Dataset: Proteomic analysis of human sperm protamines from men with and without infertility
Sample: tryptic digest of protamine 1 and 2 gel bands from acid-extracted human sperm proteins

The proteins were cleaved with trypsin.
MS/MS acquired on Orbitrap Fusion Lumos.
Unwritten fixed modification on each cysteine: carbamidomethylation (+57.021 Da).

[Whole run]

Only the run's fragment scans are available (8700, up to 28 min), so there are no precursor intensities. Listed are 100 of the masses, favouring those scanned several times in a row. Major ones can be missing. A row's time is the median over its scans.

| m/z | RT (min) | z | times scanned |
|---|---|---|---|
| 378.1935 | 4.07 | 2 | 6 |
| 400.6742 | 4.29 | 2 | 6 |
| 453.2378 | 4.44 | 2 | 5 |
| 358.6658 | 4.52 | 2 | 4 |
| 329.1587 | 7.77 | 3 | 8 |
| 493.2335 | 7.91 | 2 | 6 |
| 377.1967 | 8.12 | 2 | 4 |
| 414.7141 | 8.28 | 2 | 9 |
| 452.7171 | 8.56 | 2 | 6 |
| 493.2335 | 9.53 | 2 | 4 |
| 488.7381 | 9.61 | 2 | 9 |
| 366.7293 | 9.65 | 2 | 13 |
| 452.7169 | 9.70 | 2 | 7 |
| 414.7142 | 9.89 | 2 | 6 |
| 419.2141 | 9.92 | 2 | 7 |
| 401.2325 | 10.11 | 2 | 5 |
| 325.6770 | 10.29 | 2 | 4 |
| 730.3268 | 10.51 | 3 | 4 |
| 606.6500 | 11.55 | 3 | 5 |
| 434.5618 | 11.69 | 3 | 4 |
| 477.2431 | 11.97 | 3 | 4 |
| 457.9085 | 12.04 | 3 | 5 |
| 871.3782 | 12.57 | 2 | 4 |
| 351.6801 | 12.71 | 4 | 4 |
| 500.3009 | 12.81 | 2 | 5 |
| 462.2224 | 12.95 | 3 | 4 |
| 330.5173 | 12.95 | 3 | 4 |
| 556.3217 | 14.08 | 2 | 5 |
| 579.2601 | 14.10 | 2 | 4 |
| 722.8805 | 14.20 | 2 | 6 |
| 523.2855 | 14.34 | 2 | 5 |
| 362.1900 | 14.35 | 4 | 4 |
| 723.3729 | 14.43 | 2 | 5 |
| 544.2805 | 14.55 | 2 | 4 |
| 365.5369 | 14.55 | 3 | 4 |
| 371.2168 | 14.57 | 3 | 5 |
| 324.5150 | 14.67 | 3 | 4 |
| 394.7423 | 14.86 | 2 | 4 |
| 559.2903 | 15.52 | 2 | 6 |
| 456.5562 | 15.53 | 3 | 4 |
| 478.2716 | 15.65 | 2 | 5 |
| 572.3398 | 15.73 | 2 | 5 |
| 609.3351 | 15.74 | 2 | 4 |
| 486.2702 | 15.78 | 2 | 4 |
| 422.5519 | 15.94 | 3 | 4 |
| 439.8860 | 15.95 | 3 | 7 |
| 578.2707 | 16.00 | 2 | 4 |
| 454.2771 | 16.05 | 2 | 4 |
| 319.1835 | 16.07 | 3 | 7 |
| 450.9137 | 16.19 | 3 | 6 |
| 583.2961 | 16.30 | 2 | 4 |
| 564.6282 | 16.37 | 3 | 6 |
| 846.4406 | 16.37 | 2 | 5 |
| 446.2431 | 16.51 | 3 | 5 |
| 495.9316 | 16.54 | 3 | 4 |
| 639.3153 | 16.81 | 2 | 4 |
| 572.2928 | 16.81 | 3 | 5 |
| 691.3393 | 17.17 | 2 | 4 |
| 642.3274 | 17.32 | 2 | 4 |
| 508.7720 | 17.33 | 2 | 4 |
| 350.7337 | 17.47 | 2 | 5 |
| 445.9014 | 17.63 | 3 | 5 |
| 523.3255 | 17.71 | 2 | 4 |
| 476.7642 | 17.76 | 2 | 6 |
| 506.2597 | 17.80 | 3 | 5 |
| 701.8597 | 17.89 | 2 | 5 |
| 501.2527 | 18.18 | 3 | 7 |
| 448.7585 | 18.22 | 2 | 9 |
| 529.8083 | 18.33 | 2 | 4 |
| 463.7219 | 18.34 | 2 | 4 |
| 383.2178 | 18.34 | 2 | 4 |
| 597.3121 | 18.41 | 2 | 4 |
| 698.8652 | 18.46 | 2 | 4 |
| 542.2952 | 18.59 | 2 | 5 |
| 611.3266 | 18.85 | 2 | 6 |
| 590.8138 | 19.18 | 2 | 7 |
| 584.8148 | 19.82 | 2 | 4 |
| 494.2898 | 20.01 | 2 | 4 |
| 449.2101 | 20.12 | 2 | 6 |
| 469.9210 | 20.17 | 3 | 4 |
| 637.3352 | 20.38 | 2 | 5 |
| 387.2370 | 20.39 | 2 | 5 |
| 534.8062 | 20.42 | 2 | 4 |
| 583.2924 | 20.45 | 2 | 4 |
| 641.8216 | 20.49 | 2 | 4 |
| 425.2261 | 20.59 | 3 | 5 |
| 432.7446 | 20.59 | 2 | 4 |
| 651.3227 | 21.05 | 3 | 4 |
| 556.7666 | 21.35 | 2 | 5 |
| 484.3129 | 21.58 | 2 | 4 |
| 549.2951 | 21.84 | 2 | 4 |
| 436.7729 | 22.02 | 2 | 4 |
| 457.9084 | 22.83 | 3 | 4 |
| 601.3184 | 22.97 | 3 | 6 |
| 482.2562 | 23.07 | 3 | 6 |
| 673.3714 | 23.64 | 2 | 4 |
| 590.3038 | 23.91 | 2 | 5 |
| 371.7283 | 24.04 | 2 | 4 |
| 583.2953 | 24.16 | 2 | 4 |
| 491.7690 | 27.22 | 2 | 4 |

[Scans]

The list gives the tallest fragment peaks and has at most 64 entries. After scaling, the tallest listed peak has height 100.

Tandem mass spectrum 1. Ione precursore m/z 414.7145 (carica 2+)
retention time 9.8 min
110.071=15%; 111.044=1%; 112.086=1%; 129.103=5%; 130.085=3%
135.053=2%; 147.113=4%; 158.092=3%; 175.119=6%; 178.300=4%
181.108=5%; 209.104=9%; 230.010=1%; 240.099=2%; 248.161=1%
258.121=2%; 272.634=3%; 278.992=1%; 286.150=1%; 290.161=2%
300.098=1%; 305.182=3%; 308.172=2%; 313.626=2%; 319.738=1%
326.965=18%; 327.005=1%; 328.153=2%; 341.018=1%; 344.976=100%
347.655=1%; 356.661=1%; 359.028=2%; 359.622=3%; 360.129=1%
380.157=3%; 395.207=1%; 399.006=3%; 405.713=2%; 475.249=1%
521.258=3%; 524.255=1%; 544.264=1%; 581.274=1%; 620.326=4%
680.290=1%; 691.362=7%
Peak identities: y1 147.113, y2 248.161, y3 305.182, y5 521.258, y6 620.326, y7 691.362, b2 209.104, b3 308.172, b4 395.207, b6 581.274, y1-H2O 129.103, y1-NH3 130.085, b3-H2O 290.161, a2 181.108, p-H2O++ 405.713, imm H 110.071
Leading candidate: HAVSEGTK
Est. probability: 0.99

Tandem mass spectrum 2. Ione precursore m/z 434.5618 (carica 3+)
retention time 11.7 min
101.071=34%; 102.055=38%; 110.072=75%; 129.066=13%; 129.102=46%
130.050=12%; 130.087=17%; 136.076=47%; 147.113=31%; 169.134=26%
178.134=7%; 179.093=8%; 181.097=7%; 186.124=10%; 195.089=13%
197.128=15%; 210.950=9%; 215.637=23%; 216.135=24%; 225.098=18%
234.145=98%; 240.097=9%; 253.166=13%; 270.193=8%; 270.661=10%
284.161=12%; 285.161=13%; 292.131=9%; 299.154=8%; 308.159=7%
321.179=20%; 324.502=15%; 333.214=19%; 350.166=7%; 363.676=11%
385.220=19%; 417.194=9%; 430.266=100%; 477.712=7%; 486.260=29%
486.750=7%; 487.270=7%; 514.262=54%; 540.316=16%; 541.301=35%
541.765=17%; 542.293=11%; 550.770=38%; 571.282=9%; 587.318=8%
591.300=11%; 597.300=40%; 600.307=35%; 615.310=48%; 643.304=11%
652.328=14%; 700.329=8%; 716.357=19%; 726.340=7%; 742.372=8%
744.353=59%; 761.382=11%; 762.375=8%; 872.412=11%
Peak identities: y1 147.113, y2 234.145, y3 333.214, y4 430.266, y4++ 215.637, b2 270.193, b3 385.220, b4 514.262, b5 615.310, b5++ 308.159, b6 744.353, b7 872.412, y1-H2O 129.102, y1-NH3 130.087, y2-H2O 216.135, y5-H2O 540.316, y5-NH3 541.301, y5-H2O++ 270.661, b2-NH3 253.166, b5-H2O 597.300, b5-H2O++ 299.154, b6-H2O 726.340, b6-H2O++ 363.676, a5 587.318, a6 716.357, internal PV-CO 169.134, internal PV 197.128, internal PVS 284.161, imm Q 101.071, imm E 102.055
Leading candidate: LRDETEQPVSK
Est. probability: 0.99

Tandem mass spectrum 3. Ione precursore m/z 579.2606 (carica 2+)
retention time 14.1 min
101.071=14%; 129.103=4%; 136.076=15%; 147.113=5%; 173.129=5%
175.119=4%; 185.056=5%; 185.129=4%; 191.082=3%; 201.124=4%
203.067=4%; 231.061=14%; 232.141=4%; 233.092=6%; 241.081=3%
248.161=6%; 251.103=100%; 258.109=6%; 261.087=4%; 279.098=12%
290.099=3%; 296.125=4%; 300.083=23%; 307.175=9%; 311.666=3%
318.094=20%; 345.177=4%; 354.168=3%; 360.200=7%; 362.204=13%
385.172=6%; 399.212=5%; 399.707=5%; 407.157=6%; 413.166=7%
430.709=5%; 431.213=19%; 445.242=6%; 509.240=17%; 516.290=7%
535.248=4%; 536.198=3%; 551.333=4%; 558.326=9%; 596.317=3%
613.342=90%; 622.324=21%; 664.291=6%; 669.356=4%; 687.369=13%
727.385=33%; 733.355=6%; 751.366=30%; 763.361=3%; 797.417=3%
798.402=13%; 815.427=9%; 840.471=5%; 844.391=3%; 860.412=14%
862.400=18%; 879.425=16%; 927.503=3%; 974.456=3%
Peak identities: y1 147.113, y2 248.161, y3 362.204, y4 509.240, y5 622.324, y5++ 311.666, y6 751.366, y7 879.425, b2 279.098, b3 407.157, b4 536.198, y1-H2O 129.103, y3-NH3 345.177, y4-CH4SO 445.242, y5-CH4SO 558.326, y6-CH4SO 687.369, y6-H2O 733.355, y7-CH4SO 815.427, y7-NH3 862.400, y7-H2O++ 431.213, b2-H2O 261.087, a2 251.103, internal QE 258.109, imm Q 101.071, imm Y 136.076
Leading candidate: DYQELM[Oxidation]NTK
Est. probability: 0.99

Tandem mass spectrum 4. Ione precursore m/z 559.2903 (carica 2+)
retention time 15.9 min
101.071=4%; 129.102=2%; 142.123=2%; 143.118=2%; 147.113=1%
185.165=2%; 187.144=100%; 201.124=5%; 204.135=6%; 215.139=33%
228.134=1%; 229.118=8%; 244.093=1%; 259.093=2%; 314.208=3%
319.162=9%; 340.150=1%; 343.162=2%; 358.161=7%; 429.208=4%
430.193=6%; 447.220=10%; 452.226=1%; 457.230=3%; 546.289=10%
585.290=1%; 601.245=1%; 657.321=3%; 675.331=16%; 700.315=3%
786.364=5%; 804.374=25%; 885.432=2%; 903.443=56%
Peak identities: y1 147.113, y2 204.135, y3 319.162, y4 447.220, y5 546.289, y6 675.331, y7 804.374, y8 903.443, y8++ 452.226, b2 215.139, b3 314.208, y1-H2O 129.102, y4-H2O 429.208, y4-NH3 430.193, y6-H2O 657.321, y7-H2O 786.364, y8-H2O 885.432, a2 187.144, internal VE-CO 201.124, internal VQ 228.134, internal VE 229.118, internal QD 244.093, internal EE 259.093, internal VEE-H2O 340.150, internal VQD 343.162, internal VEE 358.161, internal VEEV 457.230, imm Q 101.071
Leading candidate: TIVEEVQDGK
Est. probability: 0.99

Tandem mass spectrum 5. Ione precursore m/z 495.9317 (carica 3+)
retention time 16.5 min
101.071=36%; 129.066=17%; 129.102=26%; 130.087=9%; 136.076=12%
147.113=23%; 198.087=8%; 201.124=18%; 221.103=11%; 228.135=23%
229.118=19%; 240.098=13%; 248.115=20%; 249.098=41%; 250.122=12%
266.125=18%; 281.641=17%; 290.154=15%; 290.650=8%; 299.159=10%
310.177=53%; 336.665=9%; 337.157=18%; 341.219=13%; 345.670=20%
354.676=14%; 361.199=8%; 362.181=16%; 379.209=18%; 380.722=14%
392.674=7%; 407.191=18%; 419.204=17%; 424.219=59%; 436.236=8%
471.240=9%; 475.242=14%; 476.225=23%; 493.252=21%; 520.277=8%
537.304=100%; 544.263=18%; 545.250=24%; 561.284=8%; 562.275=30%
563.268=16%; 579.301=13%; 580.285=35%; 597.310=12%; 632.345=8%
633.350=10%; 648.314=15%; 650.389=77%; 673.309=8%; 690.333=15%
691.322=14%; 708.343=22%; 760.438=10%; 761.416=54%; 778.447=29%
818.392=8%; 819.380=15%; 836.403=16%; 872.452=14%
Peak identities: y1 147.113, y2 310.177, y3 424.219, y4 537.304, y5 650.389, y6 778.447, b2 266.125, b3 379.209, b4 436.236, b5 493.252, b6 580.285, b6++ 290.650, b7 708.343, b7++ 354.676, b8 836.403, b9++ 475.242, y1-H2O 129.102, y1-NH3 130.087, y3-NH3 407.191, y4-NH3 520.277, y6-NH3 761.416, b2-H2O 248.115, b2-NH3 249.098, b3-H2O 361.199, b3-NH3 362.181, b4-NH3 419.204, b5-NH3 476.225, b6-H2O 562.275, b6-H2O++ 281.641, b7-H2O 690.333, b7-NH3 691.322, b7-H2O++ 345.670, b8-H2O 818.392, b8-NH3 819.380, a1 101.071, internal LN 228.135, internal LLN 341.219, imm Y 136.076
Leading candidate: QHLGGSQQLLNYK
Est. probability: 0.99

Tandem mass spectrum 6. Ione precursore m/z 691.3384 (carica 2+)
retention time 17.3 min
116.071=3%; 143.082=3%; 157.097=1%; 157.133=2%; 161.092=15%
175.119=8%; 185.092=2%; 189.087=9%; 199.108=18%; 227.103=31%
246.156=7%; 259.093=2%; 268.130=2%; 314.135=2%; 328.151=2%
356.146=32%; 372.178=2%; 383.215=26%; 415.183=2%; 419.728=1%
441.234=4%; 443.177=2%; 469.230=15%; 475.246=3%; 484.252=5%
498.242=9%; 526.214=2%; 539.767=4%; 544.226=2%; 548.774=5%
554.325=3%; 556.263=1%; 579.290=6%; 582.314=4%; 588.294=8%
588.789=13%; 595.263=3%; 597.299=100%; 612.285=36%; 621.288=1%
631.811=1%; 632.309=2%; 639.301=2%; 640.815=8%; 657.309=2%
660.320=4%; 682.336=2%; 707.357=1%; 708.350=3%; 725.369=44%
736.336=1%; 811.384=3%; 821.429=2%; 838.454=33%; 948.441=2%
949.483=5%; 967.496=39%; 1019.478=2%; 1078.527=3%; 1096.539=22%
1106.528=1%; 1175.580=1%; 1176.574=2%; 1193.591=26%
Peak identities: y1 175.119, y2 246.156, y3 383.215, y4 498.242, y5 612.285, y6 725.369, y7 838.454, y7++ 419.728, y8 967.496, y8++ 484.252, y9 1096.539, y9++ 548.774, y10 1193.591, y10++ 597.299, y11++ 640.815, b2 189.087, b4 415.183, b5 544.226, b6 657.309, y5-NH3 595.263, y6-H2O 707.357, y7-NH3 821.429, y8-H2O 949.483, y8-H2O++ 475.246, y9-H2O 1078.527, y9-H2O++ 539.767, y10-H2O 1175.580, y10-NH3 1176.574, y10-H2O++ 588.294, y10-NH3++ 588.789, y11-H2O++ 631.811, y11-NH3++ 632.309, b3-H2O 268.130, b5-H2O 526.214, b6-H2O 639.301, a2 161.092, p-H2O++ 682.336, internal SP-CO 157.097, internal SP 185.092, internal PE-CO 199.108, internal PE 227.103, internal EE 259.093, internal SPE 314.135, internal PEE 356.146, internal EEL 372.178, internal SPEE 443.177, internal PEEL 469.230, internal PEELL 582.314
Leading candidate: TSPEELLNDHAR
Est. probability: 0.99

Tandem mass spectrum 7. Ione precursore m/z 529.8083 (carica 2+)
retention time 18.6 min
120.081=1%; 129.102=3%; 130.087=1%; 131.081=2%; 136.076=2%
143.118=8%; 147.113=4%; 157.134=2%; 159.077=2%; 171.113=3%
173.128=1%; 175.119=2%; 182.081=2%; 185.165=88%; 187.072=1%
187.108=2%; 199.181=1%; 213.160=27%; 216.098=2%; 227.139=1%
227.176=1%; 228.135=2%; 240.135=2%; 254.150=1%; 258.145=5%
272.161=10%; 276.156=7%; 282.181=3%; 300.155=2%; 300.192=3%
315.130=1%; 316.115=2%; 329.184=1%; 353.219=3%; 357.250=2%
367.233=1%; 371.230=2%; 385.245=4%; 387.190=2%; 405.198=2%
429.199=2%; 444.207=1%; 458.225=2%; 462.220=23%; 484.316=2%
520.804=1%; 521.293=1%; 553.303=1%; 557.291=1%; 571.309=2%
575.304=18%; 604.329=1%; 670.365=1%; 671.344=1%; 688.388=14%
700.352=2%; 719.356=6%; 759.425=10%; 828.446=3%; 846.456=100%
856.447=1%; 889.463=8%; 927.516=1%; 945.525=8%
Peak identities: y1 147.113, y2 276.156, y3 405.198, y4 462.220, y5 575.304, y6 688.388, y7 759.425, y8 846.456, y9 945.525, b2 213.160, b3 300.192, b4 371.230, b5 484.316, y1-H2O 129.102, y1-NH3 130.087, y2-H2O 258.145, y3-H2O 387.190, y4-H2O 444.207, y5-H2O 557.291, y8-H2O 828.446, y9-H2O 927.516, b3-H2O 282.181, b4-H2O 353.219, a2 185.165, p-H2O++ 520.804, p-NH3++ 521.293, internal SA-CO 131.081, internal IG-CO 143.118, internal SA 159.077, internal IG 171.113, internal GE 187.072, internal VS 187.108, internal LI-CO 199.181, internal LI 227.176, internal SAL-H2O 254.150, internal SAL 272.161, internal IGE 300.155, internal GEE 316.115, internal SALI 385.245, internal IGEE 429.199
Leading candidate: LVSALIGEEK
Est. probability: 0.99

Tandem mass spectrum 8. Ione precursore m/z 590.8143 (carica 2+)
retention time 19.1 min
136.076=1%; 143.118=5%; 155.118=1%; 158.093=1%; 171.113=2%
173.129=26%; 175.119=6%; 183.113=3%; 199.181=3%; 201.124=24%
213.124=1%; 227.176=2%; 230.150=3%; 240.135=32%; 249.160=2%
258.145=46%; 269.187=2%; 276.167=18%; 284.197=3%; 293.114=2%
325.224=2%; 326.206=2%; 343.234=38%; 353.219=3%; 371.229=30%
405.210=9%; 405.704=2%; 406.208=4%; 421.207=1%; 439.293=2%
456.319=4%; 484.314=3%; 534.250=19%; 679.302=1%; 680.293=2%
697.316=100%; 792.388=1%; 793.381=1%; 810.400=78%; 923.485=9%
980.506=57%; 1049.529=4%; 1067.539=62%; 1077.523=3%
Peak identities: y1 175.119, y2 276.167, y3 405.210, y4 534.250, y5 697.316, y6 810.400, y6++ 405.704, y7 923.485, y8 980.506, y9 1067.539, b2 201.124, b3 258.145, b4 371.229, b5 484.314, y1-NH3 158.093, y5-H2O 679.302, y5-NH3 680.293, y6-H2O 792.388, y6-NH3 793.381, y9-H2O 1049.529, b2-H2O 183.113, b3-H2O 240.135, b4-H2O 353.219, a2 173.129, a3 230.150, a4 343.234, a5 456.319, internal GL-CO 143.118, internal GL 171.113, internal LI-CO 199.181, internal LI 227.176, internal GLI 284.197, internal YE 293.114, imm Y 136.076
Leading candidate: ISGLIYEETR
Est. probability: 0.99

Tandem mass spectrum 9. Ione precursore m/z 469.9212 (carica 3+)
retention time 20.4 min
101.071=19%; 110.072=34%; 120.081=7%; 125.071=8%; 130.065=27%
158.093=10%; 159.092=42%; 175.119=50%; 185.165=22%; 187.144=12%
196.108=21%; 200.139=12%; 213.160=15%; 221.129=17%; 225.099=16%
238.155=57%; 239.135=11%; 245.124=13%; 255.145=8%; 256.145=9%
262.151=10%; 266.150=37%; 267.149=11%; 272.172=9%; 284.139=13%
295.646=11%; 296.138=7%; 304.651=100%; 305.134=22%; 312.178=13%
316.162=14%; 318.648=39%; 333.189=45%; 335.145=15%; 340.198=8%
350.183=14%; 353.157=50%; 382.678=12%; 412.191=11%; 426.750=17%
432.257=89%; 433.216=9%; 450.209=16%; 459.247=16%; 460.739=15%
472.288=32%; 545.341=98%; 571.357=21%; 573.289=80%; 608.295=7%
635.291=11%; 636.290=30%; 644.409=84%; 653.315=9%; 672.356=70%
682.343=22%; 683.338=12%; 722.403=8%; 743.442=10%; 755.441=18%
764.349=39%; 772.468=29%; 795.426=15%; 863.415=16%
Peak identities: y1 175.119, y2 262.151, y3 333.189, y4 432.257, y5 545.341, y6 644.409, y7 772.468, b2 225.099, b3 353.157, b4 450.209, b5 636.290, b5++ 318.648, b6 764.349, b6++ 382.678, b7 863.415, y1-NH3 158.093, y2-NH3 245.124, y3-NH3 316.162, y7-NH3 755.441, b3-H2O 335.145, a5 608.295, internal VL-CO 185.165, internal VL 213.160, internal PW-CO 256.145, internal PW 284.139, imm Q 101.071, imm H 110.072, imm W 159.092
Leading candidate: HSQPWQVLVASR
Est. probability: 0.99

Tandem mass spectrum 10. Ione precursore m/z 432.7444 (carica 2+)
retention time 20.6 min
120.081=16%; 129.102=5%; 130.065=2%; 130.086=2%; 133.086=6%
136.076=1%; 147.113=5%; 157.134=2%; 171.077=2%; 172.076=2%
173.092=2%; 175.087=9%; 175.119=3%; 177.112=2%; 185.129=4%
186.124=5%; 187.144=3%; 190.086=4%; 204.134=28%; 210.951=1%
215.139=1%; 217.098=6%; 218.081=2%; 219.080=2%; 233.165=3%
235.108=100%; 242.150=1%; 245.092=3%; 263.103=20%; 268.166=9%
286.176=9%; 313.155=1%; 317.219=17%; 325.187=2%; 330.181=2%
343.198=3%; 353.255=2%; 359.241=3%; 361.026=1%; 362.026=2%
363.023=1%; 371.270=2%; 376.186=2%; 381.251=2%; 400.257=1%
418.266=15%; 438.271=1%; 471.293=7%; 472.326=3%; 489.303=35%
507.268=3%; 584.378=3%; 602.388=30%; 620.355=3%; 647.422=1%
Peak identities: y1 147.113, y2 204.134, y3 317.219, y4 418.266, y5 489.303, y6 602.388, b2 263.103, b3 376.186, y1-H2O 129.102, y1-NH3 130.086, y2-H2O 186.124, y4-H2O 400.257, y5-H2O 471.293, y6-H2O 584.378, b2-H2O 245.092, a2 235.108, internal IA-CO 157.134, internal AT 173.092, internal IA 185.129, internal TL-CO 187.144, internal TL 215.139, internal IAT-H2O 268.166, internal IAT 286.176, internal ATLG 343.198, imm F 120.081
Leading candidate: DFIATLGK
Est. probability: 0.99

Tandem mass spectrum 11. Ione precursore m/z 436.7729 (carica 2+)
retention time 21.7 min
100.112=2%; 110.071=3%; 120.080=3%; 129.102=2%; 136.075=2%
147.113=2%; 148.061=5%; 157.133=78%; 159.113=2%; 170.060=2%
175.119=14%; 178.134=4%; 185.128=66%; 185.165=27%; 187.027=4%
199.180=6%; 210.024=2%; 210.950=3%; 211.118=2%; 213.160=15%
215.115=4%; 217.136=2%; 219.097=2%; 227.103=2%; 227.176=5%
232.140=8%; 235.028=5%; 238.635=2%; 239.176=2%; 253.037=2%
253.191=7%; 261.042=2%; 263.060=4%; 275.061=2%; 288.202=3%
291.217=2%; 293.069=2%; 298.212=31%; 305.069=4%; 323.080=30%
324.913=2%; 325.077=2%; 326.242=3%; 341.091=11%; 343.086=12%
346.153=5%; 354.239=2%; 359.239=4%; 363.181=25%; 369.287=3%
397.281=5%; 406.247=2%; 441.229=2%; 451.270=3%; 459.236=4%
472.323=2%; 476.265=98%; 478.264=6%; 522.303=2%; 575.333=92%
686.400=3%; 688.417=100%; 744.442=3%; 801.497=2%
Peak identities: y1 175.119, y2 232.140, y3 363.181, y4 476.265, y4++ 238.635, y5 575.333, y6 688.417, y7 801.497, b2 185.128, b3 298.212, b4 397.281, y2-NH3 215.115, y3-NH3 346.153, y4-NH3 459.236, a2 157.133, a4 369.287, internal LV-CO 185.165, internal LL-CO 199.180, internal LV 213.160, internal LL 227.176, internal LLV 326.242
Leading candidate: ALLVLMGR
Est. probability: 0.99

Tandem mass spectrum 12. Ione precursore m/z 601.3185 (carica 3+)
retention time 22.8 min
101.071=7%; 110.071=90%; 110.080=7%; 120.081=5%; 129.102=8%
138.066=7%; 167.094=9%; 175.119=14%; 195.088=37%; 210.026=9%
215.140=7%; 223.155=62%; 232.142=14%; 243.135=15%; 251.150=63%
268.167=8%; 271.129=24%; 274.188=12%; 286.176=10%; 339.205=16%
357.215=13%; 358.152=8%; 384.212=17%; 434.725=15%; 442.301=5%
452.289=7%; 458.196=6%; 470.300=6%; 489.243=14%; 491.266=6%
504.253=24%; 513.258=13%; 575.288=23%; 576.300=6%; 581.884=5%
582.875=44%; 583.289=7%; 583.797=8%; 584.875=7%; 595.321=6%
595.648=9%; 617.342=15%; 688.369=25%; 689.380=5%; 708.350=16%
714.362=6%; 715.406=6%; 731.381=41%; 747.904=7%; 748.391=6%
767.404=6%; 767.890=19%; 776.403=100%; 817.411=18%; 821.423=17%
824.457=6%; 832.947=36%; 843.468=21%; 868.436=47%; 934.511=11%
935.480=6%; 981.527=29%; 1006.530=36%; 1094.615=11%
Peak identities: y1 175.119, y2 232.142, y4 489.243, y5 617.342, y6 731.381, y7 868.436, y7++ 434.725, y8 981.527, y8++ 491.266, y9 1094.615, y13++ 747.904, y14++ 776.403, y15++ 832.947, b2 251.150, b7 708.350, b8 821.423, b9 934.511, y6-NH3 714.362, y14-H2O++ 767.404, y14-NH3++ 767.890, a2 223.155, p-H2O+++ 595.321, p-NH3+++ 595.648, imm Q 101.071, imm H 110.071
Leading candidate: HLGGSQQLLHNKQEGR
Est. probability: 0.99

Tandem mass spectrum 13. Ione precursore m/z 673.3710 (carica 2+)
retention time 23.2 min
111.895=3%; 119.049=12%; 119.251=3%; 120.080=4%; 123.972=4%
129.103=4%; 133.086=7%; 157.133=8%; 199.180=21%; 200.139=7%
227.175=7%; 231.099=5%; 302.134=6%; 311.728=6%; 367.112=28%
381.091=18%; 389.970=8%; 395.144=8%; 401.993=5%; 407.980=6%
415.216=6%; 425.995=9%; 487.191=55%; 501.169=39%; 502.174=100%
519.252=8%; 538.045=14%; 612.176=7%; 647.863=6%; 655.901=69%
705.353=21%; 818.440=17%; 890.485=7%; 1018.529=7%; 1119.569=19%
Peak identities: y4 519.252, y6 705.353, y7 818.440, y9 1018.529, y10 1119.569, b2 227.175, a2 199.180
Leading candidate: LITEALSVSQER
Est. probability: 0.90

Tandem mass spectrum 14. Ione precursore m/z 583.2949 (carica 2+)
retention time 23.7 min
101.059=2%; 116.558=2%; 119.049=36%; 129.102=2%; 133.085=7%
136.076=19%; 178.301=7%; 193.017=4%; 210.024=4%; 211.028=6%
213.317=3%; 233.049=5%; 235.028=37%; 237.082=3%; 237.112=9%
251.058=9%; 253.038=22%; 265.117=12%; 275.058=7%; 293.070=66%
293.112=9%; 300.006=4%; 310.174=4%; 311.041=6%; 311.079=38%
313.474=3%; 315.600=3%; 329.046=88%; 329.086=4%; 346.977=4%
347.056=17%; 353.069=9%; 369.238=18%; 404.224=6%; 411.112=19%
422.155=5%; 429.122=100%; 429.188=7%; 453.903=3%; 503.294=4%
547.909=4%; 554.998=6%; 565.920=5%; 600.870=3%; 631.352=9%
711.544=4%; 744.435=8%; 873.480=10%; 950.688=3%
Peak identities: y4 404.224, y5 503.294, y6 631.352, y7 744.435, y8 873.480, b2 293.112, b3 422.155, a2 265.117, imm Y 136.076
Leading candidate: YEELQVTAGR
Est. probability: 0.90

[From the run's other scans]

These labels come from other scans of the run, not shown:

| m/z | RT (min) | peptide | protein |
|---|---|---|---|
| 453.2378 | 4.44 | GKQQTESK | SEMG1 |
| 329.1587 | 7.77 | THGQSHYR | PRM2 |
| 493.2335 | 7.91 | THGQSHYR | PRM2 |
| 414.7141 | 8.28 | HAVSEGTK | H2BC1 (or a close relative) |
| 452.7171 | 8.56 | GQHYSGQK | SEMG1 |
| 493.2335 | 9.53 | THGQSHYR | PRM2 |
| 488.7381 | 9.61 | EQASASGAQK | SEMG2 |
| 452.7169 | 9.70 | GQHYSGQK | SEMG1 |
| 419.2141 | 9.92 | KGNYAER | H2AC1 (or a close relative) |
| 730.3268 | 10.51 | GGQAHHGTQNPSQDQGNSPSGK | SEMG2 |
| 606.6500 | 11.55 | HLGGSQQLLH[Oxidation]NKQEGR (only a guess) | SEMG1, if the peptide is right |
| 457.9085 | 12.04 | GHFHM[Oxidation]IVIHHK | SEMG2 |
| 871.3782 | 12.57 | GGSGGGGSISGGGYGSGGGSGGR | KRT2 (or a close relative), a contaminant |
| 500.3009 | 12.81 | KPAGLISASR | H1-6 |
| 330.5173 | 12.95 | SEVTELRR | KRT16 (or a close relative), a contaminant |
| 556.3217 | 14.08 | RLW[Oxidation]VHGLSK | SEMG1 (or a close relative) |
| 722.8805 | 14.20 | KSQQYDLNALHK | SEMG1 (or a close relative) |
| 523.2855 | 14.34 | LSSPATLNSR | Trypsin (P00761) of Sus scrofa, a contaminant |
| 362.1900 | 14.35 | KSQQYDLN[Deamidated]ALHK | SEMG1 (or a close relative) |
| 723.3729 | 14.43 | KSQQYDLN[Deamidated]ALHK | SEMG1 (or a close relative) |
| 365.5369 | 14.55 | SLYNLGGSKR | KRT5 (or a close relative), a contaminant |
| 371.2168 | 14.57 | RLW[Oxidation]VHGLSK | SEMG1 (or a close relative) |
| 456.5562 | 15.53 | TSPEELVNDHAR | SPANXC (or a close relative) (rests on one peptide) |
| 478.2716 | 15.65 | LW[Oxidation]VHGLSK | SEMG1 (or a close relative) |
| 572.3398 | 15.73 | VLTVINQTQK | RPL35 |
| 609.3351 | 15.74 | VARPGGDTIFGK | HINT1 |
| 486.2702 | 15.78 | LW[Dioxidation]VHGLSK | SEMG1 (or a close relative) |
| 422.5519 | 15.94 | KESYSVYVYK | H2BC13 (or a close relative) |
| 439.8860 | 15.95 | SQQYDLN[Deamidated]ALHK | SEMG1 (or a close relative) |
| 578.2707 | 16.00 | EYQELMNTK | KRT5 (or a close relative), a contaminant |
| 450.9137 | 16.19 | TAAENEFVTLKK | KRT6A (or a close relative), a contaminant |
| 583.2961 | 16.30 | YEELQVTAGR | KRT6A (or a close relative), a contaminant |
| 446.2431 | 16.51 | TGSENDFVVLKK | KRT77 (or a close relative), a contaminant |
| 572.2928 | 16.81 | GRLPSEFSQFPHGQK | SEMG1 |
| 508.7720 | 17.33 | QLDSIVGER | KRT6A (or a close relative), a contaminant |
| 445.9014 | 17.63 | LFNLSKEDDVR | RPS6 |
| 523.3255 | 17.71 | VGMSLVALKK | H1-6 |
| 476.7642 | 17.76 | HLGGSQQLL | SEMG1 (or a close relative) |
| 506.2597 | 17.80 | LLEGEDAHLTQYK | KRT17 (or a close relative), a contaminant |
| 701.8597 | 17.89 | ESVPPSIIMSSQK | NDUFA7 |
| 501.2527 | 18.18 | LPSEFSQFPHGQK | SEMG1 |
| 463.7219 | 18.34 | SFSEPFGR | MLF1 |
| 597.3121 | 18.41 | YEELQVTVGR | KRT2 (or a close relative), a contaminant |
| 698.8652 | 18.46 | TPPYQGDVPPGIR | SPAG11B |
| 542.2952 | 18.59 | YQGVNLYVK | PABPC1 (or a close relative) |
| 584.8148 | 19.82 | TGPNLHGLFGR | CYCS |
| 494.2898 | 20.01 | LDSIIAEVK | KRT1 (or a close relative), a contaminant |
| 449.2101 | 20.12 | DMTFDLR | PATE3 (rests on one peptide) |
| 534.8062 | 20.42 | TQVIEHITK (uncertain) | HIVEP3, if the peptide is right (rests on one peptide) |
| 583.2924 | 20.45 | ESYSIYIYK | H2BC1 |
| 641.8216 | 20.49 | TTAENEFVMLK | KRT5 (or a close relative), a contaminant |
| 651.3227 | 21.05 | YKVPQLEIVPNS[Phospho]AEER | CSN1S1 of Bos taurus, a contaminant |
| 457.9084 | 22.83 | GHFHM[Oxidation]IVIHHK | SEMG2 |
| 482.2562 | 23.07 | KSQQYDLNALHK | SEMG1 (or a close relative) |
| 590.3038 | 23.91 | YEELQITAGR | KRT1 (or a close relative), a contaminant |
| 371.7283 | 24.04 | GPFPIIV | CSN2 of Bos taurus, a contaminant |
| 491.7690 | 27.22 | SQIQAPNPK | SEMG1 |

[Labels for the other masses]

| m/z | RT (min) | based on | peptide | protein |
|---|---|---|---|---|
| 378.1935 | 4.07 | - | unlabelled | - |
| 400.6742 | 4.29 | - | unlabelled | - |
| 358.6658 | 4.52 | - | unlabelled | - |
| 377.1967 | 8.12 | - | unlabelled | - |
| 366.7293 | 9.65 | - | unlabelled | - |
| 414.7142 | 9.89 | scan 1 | HAVSEGTK | H2BC1 (or a close relative) |
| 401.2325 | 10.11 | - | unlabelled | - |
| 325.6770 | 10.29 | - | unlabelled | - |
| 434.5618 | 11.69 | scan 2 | LRDETEQPVSK | TP53TG5 |
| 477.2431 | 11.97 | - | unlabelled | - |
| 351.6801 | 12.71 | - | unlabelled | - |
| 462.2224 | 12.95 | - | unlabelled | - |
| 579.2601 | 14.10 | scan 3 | DYQELM[Oxidation]NTK | KRT1 (or a close relative), a contaminant |
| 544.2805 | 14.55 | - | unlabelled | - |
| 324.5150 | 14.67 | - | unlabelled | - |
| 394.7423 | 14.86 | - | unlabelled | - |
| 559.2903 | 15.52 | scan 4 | TIVEEVQDGK | KRT17 (or a close relative), a contaminant |
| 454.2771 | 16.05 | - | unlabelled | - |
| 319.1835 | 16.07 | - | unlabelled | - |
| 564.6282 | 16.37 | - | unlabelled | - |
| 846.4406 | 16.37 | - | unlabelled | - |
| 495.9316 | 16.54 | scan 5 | QHLGGSQQLLNYK | SEMG2 |
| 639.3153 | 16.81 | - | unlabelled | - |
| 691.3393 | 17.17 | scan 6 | TSPEELLNDHAR | SPANXB1 (or a close relative) |
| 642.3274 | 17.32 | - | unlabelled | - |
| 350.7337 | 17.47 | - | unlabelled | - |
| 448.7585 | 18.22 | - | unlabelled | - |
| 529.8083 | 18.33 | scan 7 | LVSALIGEEK | AKAP4 |
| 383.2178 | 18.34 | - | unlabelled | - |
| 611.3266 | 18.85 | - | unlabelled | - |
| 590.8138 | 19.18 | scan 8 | ISGLIYEETR | H4C1 |
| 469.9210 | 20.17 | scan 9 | HSQPWQVLVASR | KLK3 |
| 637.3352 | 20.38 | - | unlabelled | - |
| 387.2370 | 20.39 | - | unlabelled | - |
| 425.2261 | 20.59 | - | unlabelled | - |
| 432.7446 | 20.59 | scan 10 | DFIATLGK | ACP3 |
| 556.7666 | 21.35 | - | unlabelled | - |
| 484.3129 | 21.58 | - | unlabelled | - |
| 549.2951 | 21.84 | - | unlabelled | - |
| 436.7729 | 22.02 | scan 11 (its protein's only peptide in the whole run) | ALLVLMGR | PFN3 (rests on one peptide) |
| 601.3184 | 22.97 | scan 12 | HLGGSQQLLHNKQEGR | SEMG1 |
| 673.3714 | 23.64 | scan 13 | LITEALSVSQER | H1-6 |
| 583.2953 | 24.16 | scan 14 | YEELQVTAGR | KRT6A (or a close relative), a contaminant |

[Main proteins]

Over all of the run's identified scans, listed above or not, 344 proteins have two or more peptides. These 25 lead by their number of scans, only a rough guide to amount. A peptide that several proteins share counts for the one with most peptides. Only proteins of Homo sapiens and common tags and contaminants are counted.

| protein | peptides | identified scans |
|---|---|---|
| Semenogelin-1 (SEMG1, P04279) | 106 | 456 |
| Semenogelin-2 (SEMG2, Q02383) | 86 | 253 |
| Keratin, type II cytoskeletal 6A (KRT6A, P02538), a common contaminant | 49 | 155 |
| Keratin, type I cytoskeletal 16 (KRT16, P08779), a common contaminant | 53 | 149 |
| Keratin, type II cytoskeletal 1 (KRT1, P04264), a common contaminant | 49 | 122 |
| Desmoplakin (DSP, P15924) | 64 | 85 |
| Keratin, type I cytoskeletal 10 (KRT10, P13645), a common contaminant | 35 | 84 |
| Keratin, type II cytoskeletal 2 epidermal (KRT2, P35908), a common contaminant | 36 | 80 |
| Histone H2A type 1-A (H2AC1, Q96QV6) | 29 | 79 |
| Histone H2B type 1-A (H2BC1, Q96A08) | 17 | 74 |
| Protamine-2 (PRM2, P04554) | 21 | 70 |
| Histone H1t (H1-6, P22492) | 21 | 57 |
| Keratin, type II cytoskeletal 5 (KRT5, P13647), a common contaminant | 25 | 56 |
| Histone H4 (H4C1, P62805) | 13 | 55 |
| Heat shock protein beta-1 (HSPB1, P04792) | 24 | 52 |
| Keratin, type I cytoskeletal 17 (KRT17, Q04695), a common contaminant | 18 | 50 |
| Keratin, type I cytoskeletal 9 (KRT9, P35527), a common contaminant | 18 | 45 |
| A-kinase anchor protein 4 (AKAP4, Q5JQC9) | 21 | 42 |
| Keratin, type I cytoskeletal 14 (KRT14, P02533), a common contaminant | 16 | 39 |
| Cathelicidin antimicrobial peptide (CAMP, P49913) | 15 | 38 |
| Trypsin (P00761, Sus scrofa), a common contaminant | 12 | 38 |
| Junction plakoglobin (JUP, P14923) | 24 | 36 |
| Alpha-S2-casein (CSN1S2, P02663, Bos taurus), a common contaminant | 12 | 30 |
| Histone H3.3 (H3-3A, P84243) | 11 | 29 |
| Heat shock-related 70 kDa protein 2 (HSPA2, P54652) | 19 | 28 |